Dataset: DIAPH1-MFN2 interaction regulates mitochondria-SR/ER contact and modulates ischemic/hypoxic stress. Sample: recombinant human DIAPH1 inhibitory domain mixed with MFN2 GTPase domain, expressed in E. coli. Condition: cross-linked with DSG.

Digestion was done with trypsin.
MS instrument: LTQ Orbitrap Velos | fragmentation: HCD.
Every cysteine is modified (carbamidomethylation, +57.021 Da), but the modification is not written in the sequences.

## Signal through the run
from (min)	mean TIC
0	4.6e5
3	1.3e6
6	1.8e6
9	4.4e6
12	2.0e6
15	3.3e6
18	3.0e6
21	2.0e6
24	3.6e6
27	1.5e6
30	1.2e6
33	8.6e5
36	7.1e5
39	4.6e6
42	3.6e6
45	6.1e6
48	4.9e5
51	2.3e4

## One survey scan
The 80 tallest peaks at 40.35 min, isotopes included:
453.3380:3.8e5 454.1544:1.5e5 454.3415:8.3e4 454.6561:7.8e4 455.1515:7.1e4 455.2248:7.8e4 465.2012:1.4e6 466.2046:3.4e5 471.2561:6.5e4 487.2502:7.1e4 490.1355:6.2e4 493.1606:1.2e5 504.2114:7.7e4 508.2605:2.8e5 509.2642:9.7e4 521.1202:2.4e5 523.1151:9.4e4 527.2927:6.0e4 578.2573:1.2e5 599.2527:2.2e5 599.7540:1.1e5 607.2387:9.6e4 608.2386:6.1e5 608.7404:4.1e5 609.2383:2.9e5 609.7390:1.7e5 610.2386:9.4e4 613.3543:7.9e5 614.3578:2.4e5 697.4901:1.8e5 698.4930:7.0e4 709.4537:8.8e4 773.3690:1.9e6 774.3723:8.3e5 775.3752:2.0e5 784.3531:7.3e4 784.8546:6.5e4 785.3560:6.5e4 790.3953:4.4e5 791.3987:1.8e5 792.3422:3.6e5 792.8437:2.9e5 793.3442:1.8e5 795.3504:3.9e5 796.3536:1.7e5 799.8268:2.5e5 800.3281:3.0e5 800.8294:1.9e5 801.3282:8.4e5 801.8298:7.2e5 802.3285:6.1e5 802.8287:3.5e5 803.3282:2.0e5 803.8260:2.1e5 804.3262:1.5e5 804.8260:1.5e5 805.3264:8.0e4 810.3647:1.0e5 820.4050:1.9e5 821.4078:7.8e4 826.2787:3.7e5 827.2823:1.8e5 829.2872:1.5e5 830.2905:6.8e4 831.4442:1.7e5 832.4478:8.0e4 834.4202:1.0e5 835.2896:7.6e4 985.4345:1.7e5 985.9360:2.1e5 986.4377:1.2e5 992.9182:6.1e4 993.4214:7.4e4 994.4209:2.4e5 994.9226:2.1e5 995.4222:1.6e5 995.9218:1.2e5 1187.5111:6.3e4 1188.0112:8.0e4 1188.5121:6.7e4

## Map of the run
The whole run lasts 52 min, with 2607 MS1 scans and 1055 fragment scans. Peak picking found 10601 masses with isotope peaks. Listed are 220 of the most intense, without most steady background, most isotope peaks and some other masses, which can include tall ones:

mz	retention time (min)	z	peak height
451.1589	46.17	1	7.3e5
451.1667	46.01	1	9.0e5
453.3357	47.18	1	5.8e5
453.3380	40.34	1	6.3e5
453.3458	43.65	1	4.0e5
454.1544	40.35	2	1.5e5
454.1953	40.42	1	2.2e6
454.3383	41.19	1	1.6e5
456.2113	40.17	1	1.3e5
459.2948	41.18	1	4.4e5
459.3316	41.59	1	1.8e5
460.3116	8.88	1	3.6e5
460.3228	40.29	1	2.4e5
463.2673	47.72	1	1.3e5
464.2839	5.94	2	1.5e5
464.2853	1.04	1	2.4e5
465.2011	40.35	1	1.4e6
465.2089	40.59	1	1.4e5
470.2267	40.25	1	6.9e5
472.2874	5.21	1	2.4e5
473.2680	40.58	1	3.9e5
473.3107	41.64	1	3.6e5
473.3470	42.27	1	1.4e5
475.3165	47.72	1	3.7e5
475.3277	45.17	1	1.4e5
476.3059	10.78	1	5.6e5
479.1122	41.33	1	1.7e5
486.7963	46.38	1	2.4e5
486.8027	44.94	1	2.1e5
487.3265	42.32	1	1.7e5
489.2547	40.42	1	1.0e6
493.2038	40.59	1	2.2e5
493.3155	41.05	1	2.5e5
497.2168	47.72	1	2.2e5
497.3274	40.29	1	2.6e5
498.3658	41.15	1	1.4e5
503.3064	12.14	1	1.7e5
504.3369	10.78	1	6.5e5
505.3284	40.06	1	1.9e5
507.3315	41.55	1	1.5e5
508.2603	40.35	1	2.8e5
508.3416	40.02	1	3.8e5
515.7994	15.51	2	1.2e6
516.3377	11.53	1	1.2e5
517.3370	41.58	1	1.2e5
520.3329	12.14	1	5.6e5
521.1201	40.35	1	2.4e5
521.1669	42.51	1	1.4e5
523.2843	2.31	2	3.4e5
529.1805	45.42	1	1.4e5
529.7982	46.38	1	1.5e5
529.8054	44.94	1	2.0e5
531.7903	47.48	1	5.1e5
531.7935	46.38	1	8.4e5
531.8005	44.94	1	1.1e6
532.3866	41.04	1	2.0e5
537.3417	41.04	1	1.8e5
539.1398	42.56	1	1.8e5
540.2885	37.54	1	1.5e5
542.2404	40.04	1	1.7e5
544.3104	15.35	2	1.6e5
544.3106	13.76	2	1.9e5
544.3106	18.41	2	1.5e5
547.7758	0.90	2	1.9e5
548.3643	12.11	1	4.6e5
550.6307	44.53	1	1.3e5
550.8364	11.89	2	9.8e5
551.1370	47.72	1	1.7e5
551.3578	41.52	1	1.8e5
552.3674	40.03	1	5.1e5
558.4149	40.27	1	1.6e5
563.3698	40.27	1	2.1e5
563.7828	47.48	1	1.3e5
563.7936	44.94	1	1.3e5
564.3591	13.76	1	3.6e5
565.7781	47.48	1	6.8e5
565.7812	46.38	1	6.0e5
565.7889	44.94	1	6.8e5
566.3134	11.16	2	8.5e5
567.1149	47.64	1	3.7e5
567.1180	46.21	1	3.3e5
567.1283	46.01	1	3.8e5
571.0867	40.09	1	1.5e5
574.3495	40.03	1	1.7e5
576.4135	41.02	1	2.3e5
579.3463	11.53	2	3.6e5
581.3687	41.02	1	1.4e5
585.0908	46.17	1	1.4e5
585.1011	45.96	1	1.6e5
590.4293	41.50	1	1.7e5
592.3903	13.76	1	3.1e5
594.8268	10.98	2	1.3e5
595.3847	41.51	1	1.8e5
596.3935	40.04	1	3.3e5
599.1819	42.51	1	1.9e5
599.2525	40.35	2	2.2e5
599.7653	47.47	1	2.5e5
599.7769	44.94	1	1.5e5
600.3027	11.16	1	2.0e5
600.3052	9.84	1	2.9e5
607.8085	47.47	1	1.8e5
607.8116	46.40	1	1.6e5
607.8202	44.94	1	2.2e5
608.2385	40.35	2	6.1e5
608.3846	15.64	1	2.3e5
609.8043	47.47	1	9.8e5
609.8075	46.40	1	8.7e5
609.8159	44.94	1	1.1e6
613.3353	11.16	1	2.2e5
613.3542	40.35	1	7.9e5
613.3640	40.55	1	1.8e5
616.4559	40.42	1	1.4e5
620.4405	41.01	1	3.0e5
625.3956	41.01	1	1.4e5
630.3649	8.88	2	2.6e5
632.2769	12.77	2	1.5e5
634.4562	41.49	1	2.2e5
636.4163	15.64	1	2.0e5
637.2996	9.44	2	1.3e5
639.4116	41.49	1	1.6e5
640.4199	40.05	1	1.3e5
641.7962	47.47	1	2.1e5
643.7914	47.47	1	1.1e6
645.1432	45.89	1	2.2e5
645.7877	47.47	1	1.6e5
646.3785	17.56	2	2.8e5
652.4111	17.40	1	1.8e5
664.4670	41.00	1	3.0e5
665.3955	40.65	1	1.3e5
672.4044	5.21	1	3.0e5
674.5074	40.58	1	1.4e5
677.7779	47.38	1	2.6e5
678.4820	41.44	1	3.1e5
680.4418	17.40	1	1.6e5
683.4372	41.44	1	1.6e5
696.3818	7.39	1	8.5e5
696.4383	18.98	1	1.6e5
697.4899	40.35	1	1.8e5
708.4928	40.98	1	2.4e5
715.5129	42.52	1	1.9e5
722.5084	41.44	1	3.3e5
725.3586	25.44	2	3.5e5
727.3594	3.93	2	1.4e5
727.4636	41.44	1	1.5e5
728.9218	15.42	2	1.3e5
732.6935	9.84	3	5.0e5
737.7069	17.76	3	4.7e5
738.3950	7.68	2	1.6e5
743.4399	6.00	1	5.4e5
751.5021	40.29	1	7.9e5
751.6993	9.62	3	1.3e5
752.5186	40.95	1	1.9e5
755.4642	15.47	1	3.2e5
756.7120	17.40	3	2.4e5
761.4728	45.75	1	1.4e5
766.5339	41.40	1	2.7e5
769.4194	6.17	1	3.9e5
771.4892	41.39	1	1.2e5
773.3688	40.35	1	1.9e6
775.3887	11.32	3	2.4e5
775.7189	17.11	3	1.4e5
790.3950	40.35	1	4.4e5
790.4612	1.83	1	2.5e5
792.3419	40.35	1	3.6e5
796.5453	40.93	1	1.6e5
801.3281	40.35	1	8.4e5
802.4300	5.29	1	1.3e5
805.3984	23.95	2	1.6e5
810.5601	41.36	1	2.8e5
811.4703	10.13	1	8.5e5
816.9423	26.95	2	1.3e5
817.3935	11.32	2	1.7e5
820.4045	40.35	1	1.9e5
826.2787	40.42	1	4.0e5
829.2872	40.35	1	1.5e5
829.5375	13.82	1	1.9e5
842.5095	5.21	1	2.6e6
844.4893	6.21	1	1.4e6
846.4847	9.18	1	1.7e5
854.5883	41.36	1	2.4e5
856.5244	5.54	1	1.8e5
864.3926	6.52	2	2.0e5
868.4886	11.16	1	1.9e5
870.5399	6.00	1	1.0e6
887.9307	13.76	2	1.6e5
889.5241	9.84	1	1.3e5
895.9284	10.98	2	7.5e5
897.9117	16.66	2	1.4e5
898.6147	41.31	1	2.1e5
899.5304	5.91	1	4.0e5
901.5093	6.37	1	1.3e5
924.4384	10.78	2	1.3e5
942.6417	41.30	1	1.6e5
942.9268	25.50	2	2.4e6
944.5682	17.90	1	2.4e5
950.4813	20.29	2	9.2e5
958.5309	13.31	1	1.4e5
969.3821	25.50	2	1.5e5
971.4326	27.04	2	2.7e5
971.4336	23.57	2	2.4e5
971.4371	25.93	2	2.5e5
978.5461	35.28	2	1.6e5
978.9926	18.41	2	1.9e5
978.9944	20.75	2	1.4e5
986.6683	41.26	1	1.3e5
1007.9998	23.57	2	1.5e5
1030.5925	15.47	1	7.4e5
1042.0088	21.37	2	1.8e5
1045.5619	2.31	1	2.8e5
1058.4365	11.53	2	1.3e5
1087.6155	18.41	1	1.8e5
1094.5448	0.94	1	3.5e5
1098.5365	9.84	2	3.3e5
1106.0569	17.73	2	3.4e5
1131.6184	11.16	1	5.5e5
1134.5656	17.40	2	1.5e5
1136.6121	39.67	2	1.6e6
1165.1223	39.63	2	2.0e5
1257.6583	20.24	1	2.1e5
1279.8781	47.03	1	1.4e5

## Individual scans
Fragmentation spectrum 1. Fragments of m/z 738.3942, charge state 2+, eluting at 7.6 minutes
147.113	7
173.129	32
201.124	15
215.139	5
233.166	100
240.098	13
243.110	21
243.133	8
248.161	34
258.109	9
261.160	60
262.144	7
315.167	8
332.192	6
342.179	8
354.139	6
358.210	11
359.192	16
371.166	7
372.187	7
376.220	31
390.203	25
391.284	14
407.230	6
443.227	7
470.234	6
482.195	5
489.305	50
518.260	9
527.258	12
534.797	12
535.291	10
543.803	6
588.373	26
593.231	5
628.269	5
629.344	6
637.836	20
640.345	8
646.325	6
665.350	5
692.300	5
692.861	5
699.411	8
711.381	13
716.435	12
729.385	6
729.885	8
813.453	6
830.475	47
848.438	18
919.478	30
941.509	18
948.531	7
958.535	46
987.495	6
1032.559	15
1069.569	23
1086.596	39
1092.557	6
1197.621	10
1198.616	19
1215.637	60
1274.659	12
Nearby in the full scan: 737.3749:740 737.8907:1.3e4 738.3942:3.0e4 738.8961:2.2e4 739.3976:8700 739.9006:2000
Peptide call: FLEQQNQVLQTK
Probability correct: 99%
Fragment annotation:
147.113	7	y1
173.129	32	?
201.124	15	?
215.139	5	int(LE-28)
233.166	100	a2
240.098	13	int(EQ-18)
243.110	21	int(QN)
243.133	8	int(LE)
248.161	34	y2
258.109	9	int(EQ)
261.160	60	b2
262.144	7	?
315.167	8	?
332.192	6	?
342.179	8	int(NQV)
354.139	6	?
358.210	11	y3-18
359.192	16	y3-17
371.166	7	int(QQN)
372.187	7	?
376.220	31	y3
390.203	25	b3
391.284	14	?
407.230	6	y7-17^2
443.227	7	?
470.234	6	int(QNQV)
482.195	5	?
489.305	50	y4
518.260	9	b4
527.258	12	?
534.797	12	y9-18^2
535.291	10	y9-17^2
543.803	6	y9^2
588.373	26	y5
593.231	5	?
628.269	5	?
629.344	6	?
637.836	20	?
640.345	8	?
646.325	6	b5
665.350	5	?
692.300	5	?
692.861	5	?
699.411	8	y6-17
711.381	13	?
716.435	12	y6
729.385	6	parent-18^2
729.885	8	parent-17^2
813.453	6	y7-17
830.475	47	y7
848.438	18	?
919.478	30	?
941.509	18	y8-17
948.531	7	?
958.535	46	y8
987.495	6	b8
1032.559	15	?
1069.569	23	y9-17
1086.596	39	y9
1092.557	6	?
1197.621	10	y10-18
1198.616	19	y10-17
1215.637	60	y10
1274.659	12	?

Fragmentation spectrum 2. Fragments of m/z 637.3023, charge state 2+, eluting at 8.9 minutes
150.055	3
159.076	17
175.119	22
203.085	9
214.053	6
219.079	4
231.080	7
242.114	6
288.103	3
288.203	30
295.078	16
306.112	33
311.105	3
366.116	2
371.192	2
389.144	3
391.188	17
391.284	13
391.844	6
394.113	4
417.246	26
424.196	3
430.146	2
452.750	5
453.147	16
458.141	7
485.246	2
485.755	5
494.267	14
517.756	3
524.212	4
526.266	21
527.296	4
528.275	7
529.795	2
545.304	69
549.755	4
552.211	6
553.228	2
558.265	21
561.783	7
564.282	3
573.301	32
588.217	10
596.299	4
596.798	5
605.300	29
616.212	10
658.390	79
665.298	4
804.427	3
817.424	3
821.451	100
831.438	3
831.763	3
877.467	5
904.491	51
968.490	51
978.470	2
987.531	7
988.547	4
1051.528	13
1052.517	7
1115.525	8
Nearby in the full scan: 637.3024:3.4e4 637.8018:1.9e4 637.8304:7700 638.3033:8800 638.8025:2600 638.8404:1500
Peptide call: SAM(ox)M(ox)YIQELR
Probability correct: 99%
Fragment annotation:
150.055	3	?
159.076	17	b2
175.119	22	y1
203.085	9	?
214.053	6	?
219.079	4	int(AM(ox))
231.080	7	?
242.114	6	b3-64
288.103	3	b3-18
288.203	30	y2
295.078	16	int(M(ox)M(ox))
306.112	33	b3
311.105	3	int(M(ox)Y)
366.116	2	int(AM(ox)M(ox))
371.192	2	int(IQE)
389.144	3	?
391.188	17	?
391.284	13	?
391.844	6	?
394.113	4	?
417.246	26	y3
424.196	3	?
430.146	2	?
452.750	5	?
453.147	16	b4
458.141	7	int(M(ox)M(ox)Y)
485.246	2	?
485.755	5	?
494.267	14	?
517.756	3	?
524.212	4	?
526.266	21	y8-64^2
527.296	4	y4-18
528.275	7	y4-17
529.795	2	?
545.304	69	y4
549.755	4	y8-17^2
552.211	6	b5-64
553.228	2	?
558.265	21	y8^2
561.783	7	?
564.282	3	?
573.301	32	?
588.217	10	a5
596.299	4	?
596.798	5	?
605.300	29	parent-64^2
616.212	10	b5
658.390	79	y5
665.298	4	b6-64
804.427	3	y6-17
817.424	3	?
821.451	100	y6
831.438	3	?
831.763	3	?
877.467	5	?
904.491	51	y7-64
968.490	51	y7
978.470	2	?
987.531	7	?
988.547	4	?
1051.528	13	y8-64
1052.517	7	?
1115.525	8	y8

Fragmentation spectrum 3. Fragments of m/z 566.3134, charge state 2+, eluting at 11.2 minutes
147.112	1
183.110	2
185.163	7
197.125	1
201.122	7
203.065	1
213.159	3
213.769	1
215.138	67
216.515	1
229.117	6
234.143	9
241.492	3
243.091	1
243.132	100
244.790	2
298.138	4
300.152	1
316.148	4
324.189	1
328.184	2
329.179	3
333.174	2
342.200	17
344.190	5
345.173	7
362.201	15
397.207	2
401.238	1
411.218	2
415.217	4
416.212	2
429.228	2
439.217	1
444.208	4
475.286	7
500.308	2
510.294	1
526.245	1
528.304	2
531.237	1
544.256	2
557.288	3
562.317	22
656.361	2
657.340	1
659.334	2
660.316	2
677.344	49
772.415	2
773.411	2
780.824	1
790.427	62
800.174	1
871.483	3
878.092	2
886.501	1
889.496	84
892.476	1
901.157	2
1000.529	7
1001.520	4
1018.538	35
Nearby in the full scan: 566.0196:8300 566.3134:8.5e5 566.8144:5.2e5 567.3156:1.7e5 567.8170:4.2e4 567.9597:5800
Peptide call: IEVLDSLQSK
Probability correct: 99%
Fragment annotation:
147.112	1	y1
183.110	2	int(SL-18)
185.163	7	int(VL-28)
197.125	1	?
201.122	7	int(SL)
203.065	1	int(DS)
213.159	3	int(VL)
213.769	1	?
215.138	67	a2
216.515	1	?
229.117	6	int(EV)
234.143	9	y2
241.492	3	?
243.091	1	?
243.132	100	b2
244.790	2	?
298.138	4	int(LDS-18)
300.152	1	?
316.148	4	int(LDS)
324.189	1	b3-18
328.184	2	int(VLD)
329.179	3	int(SLQ)
333.174	2	?
342.200	17	b3
344.190	5	y3-18
345.173	7	y3-17
362.201	15	y3
397.207	2	?
401.238	1	?
411.218	2	?
415.217	4	int(VLDS)
416.212	2	int(SLQS)
429.228	2	?
439.217	1	?
444.208	4	int(DSLQ)
475.286	7	y4
500.308	2	?
510.294	1	?
526.245	1	?
528.304	2	?
531.237	1	?
544.256	2	?
557.288	3	?
562.317	22	y5
656.361	2	?
657.340	1	b6
659.334	2	y6-18
660.316	2	y6-17
677.344	49	y6
772.415	2	y7-18
773.411	2	?
780.824	1	?
790.427	62	y7
800.174	1	?
871.483	3	y8-18
878.092	2	?
886.501	1	?
889.496	84	y8
892.476	1	?
901.157	2	?
1000.529	7	y9-18
1001.520	4	?
1018.538	35	y9

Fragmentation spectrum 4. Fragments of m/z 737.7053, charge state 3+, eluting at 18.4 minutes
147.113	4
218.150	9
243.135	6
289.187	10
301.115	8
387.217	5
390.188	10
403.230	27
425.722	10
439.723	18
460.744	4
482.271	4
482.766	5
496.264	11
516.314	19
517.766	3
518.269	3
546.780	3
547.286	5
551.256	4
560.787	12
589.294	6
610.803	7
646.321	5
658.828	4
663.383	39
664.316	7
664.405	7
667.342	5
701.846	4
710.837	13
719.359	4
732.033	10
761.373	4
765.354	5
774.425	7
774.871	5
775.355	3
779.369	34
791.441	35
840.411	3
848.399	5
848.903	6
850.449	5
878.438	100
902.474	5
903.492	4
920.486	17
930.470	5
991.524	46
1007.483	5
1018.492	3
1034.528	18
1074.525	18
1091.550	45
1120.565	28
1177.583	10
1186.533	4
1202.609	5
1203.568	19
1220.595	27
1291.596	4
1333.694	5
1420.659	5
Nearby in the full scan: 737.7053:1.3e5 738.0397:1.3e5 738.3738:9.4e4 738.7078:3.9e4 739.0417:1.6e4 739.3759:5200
Peptide call: LGEHNIDVLEGNEQFINAAK
Probability correct: 99%
Fragment annotation:
147.113	4	y1
218.150	9	y2
243.135	6	int(LE)
289.187	10	y3
301.115	8	int(EGN)
387.217	5	?
390.188	10	b7^2
403.230	27	y4
425.722	10	?
439.723	18	b8^2
460.744	4	y8^2
482.271	4	?
482.766	5	?
496.264	11	b9^2
516.314	19	y5
517.766	3	y9^2
518.269	3	y9^2 M+1
546.780	3	?
547.286	5	?
551.256	4	b5
560.787	12	b10^2
589.294	6	b11^2
610.803	7	y11^2
646.321	5	b12^2
658.828	4	y12-17^2
663.383	39	y6
664.316	7	?
664.405	7	?
667.342	5	y12^2
701.846	4	?
710.837	13	b13^2
719.359	4	?
732.033	10	parent-17^3
761.373	4	?
765.354	5	?
774.425	7	y7-17
774.871	5	b14^2
775.355	3	?
779.369	34	b7
791.441	35	y7
840.411	3	?
848.399	5	b15^2
848.903	6	b15^2 M+1
850.449	5	?
878.438	100	b8
902.474	5	y8-18
903.492	4	?
920.486	17	y8
930.470	5	?
991.524	46	b9
1007.483	5	?
1018.492	3	?
1034.528	18	y9
1074.525	18	y10-17
1091.550	45	y10
1120.565	28	b10
1177.583	10	b11
1186.533	4	?
1202.609	5	?
1203.568	19	y11-17
1220.595	27	y11
1291.596	4	?
1333.694	5	?
1420.659	5	b13

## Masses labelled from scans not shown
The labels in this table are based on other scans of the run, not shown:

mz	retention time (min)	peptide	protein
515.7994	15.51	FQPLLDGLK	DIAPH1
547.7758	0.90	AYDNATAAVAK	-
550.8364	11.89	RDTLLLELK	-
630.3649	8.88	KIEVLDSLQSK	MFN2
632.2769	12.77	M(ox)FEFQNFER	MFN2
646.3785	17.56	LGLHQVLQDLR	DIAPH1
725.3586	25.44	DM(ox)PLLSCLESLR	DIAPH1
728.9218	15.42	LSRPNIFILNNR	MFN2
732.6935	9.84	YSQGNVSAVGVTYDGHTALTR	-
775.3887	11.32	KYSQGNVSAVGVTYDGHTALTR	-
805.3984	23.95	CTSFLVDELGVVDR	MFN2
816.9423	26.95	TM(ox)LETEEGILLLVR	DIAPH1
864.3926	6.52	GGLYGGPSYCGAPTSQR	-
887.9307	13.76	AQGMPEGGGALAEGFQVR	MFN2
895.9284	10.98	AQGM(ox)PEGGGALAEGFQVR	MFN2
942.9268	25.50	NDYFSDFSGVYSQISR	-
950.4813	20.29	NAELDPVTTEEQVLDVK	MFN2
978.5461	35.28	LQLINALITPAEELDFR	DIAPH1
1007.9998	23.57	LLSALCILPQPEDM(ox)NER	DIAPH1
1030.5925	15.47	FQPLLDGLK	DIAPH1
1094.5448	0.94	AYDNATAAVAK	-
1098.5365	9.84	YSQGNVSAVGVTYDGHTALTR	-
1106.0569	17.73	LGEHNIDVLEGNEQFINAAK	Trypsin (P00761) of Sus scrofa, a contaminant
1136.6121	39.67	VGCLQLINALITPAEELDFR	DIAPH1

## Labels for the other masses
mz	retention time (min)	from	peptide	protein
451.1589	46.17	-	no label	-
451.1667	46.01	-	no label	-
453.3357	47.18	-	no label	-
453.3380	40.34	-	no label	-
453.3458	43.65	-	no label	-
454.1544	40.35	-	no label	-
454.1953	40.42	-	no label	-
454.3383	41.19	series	probably an ethoxylated polymer, in a series 44.026 Da apart in neutral mass	-
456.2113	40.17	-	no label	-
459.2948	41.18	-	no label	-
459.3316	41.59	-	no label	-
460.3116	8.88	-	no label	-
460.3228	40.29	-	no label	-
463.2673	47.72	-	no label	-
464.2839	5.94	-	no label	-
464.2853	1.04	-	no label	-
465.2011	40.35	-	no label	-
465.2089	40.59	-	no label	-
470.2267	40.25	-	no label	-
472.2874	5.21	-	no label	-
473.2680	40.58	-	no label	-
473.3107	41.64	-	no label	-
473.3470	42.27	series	probably an ethoxylated polymer, in a series 44.026 Da apart in neutral mass	-
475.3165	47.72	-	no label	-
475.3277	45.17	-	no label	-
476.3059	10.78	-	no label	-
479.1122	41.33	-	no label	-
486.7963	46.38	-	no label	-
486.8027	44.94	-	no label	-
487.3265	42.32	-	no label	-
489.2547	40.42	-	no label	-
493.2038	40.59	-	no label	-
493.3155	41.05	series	probably an ethoxylated polymer, in a series 44.026 Da apart in neutral mass	-
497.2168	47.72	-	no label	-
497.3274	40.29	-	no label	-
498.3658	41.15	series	probably an ethoxylated polymer, in a series 44.026 Da apart in neutral mass	-
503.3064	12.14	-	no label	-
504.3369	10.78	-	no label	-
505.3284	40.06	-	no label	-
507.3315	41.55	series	probably an ethoxylated polymer, in a series 44.026 Da apart in neutral mass	-
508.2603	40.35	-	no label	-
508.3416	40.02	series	probably an ethoxylated polymer, in a series 44.026 Da apart in neutral mass	-
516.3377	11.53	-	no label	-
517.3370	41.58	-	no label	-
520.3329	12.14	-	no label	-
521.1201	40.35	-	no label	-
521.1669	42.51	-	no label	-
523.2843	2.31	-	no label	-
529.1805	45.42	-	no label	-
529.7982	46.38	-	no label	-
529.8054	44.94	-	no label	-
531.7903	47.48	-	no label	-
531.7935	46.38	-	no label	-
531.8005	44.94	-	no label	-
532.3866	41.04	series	probably an ethoxylated polymer, in a series 44.026 Da apart in neutral mass	-
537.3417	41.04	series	probably an ethoxylated polymer, in a series 44.026 Da apart in neutral mass	-
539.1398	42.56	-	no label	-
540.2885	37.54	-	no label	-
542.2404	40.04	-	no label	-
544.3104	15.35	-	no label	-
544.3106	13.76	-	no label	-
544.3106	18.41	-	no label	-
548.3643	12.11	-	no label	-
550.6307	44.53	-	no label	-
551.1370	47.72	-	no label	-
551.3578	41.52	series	probably an ethoxylated polymer, in a series 44.026 Da apart in neutral mass	-
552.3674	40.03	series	probably an ethoxylated polymer, in a series 44.026 Da apart in neutral mass	-
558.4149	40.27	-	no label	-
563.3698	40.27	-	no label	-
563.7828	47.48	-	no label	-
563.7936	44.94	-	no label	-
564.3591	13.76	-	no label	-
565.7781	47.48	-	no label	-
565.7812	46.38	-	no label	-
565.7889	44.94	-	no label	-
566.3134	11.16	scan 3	IEVLDSLQSK	MFN2
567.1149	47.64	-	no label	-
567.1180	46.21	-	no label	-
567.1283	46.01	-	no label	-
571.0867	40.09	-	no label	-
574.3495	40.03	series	probably an ethoxylated polymer, in a series 44.026 Da apart in neutral mass	-
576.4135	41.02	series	probably an ethoxylated polymer, in a series 44.026 Da apart in neutral mass	-
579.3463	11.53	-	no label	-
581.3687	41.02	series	probably an ethoxylated polymer, in a series 44.026 Da apart in neutral mass	-
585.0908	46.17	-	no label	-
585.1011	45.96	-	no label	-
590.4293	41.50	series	probably an ethoxylated polymer, in a series 44.026 Da apart in neutral mass	-
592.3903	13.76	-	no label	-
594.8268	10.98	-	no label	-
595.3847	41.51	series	probably an ethoxylated polymer, in a series 44.026 Da apart in neutral mass	-
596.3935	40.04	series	probably an ethoxylated polymer, in a series 44.026 Da apart in neutral mass	-
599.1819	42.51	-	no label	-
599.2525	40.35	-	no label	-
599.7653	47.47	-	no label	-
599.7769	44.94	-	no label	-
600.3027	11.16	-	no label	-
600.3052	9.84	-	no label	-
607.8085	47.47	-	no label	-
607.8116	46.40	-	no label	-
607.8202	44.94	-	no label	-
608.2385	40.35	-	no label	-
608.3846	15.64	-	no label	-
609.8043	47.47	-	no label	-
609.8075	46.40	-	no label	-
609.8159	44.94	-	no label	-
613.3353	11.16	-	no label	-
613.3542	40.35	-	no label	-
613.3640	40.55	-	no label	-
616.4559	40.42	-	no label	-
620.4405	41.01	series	probably an ethoxylated polymer, in a series 44.026 Da apart in neutral mass	-
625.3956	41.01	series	probably an ethoxylated polymer, in a series 44.026 Da apart in neutral mass	-
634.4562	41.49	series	probably an ethoxylated polymer, in a series 44.026 Da apart in neutral mass	-
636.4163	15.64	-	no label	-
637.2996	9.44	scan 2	SAM(ox)M(ox)YIQELR	DIAPH1
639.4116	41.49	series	probably an ethoxylated polymer, in a series 44.026 Da apart in neutral mass	-
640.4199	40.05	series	probably an ethoxylated polymer, in a series 44.026 Da apart in neutral mass	-
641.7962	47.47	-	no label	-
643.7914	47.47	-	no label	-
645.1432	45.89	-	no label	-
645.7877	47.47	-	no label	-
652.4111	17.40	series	probably an ethoxylated polymer, in a series 44.026 Da apart in neutral mass	-
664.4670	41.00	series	probably an ethoxylated polymer, in a series 44.026 Da apart in neutral mass	-
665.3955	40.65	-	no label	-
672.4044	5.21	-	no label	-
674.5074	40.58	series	probably an ethoxylated polymer, in a series 44.026 Da apart in neutral mass	-
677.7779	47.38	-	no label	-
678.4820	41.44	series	probably an ethoxylated polymer, in a series 44.026 Da apart in neutral mass	-
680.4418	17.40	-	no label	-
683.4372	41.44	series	probably an ethoxylated polymer, in a series 44.026 Da apart in neutral mass	-
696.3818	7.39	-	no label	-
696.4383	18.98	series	probably an ethoxylated polymer, in a series 44.026 Da apart in neutral mass	-
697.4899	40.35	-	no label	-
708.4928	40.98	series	probably an ethoxylated polymer, in a series 44.026 Da apart in neutral mass	-
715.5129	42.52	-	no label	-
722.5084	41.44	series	probably an ethoxylated polymer, in a series 44.026 Da apart in neutral mass	-
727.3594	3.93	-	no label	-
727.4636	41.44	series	probably an ethoxylated polymer, in a series 44.026 Da apart in neutral mass	-
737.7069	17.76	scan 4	LGEHNIDVLEGNEQFINAAK	Trypsin (P00761) of Sus scrofa, a contaminant
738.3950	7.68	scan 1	FLEQQNQVLQTK	KRT1 (or a close relative), a contaminant
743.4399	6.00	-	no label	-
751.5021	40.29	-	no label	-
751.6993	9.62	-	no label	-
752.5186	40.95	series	probably an ethoxylated polymer, in a series 44.026 Da apart in neutral mass	-
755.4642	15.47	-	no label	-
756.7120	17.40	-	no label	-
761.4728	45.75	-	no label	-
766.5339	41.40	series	probably an ethoxylated polymer, in a series 44.026 Da apart in neutral mass	-
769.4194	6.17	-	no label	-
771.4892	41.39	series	probably an ethoxylated polymer, in a series 44.026 Da apart in neutral mass	-
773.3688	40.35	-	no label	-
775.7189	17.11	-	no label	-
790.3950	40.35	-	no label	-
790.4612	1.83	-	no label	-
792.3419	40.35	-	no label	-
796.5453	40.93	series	probably an ethoxylated polymer, in a series 44.026 Da apart in neutral mass	-
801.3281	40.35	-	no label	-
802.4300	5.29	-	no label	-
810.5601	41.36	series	probably an ethoxylated polymer, in a series 44.026 Da apart in neutral mass	-
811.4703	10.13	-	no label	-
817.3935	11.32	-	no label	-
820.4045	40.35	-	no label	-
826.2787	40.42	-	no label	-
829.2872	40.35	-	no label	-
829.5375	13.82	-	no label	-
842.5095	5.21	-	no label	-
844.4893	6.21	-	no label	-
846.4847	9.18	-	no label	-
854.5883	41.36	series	probably an ethoxylated polymer, in a series 44.026 Da apart in neutral mass	-
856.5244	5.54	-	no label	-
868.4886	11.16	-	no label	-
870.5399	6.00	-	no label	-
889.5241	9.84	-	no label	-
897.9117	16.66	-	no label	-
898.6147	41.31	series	probably an ethoxylated polymer, in a series 44.026 Da apart in neutral mass	-
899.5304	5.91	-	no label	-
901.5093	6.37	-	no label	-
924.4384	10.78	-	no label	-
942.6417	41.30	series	probably an ethoxylated polymer, in a series 44.026 Da apart in neutral mass	-
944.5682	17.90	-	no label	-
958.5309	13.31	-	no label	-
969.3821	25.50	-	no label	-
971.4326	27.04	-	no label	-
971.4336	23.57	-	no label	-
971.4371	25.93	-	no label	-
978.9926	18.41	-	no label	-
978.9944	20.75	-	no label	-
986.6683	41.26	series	probably an ethoxylated polymer, in a series 44.026 Da apart in neutral mass	-
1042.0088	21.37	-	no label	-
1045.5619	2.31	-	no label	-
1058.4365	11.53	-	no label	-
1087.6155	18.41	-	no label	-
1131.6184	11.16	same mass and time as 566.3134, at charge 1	IEVLDSLQSK	MFN2
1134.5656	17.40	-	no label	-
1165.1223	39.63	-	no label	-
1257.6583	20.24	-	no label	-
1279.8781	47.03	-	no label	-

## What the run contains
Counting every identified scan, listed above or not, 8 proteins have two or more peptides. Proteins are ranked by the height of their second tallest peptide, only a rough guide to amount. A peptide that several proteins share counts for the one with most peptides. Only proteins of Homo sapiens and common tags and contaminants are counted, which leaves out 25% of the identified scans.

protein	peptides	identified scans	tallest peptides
Protein diaphanous homolog 1 (DIAPH1, O60610)	15	49	1.6e6 1.2e6 3.5e5
Mitofusin-2 (MFN2, O95140)	24	81	9.2e5 8.5e5 7.5e5
Keratin, type II cytoskeletal 1 (KRT1, P04264), a common contaminant	13	15	1.6e5 8.9e4 8.4e4
Albumin (ALB, P02769, Bos taurus), a common contaminant	15	19	1.1e5 8.2e4 7.2e4
Trypsin (P00761, Sus scrofa), a common contaminant	4	17	4.7e5 5.4e4 2.9e4
Keratin, type I cytoskeletal 10 (KRT10, P13645), a common contaminant	15	15	3.9e4 2.8e4 2.4e4
Keratin, type I cytoskeletal 9 (KRT9, P35527), a common contaminant	6	6	2.1e4 1.8e4 1.3e4
Keratin, type II cytoskeletal 2 epidermal (KRT2, P35908), a common contaminant	5	5	3.3e4 1.8e4 1.6e4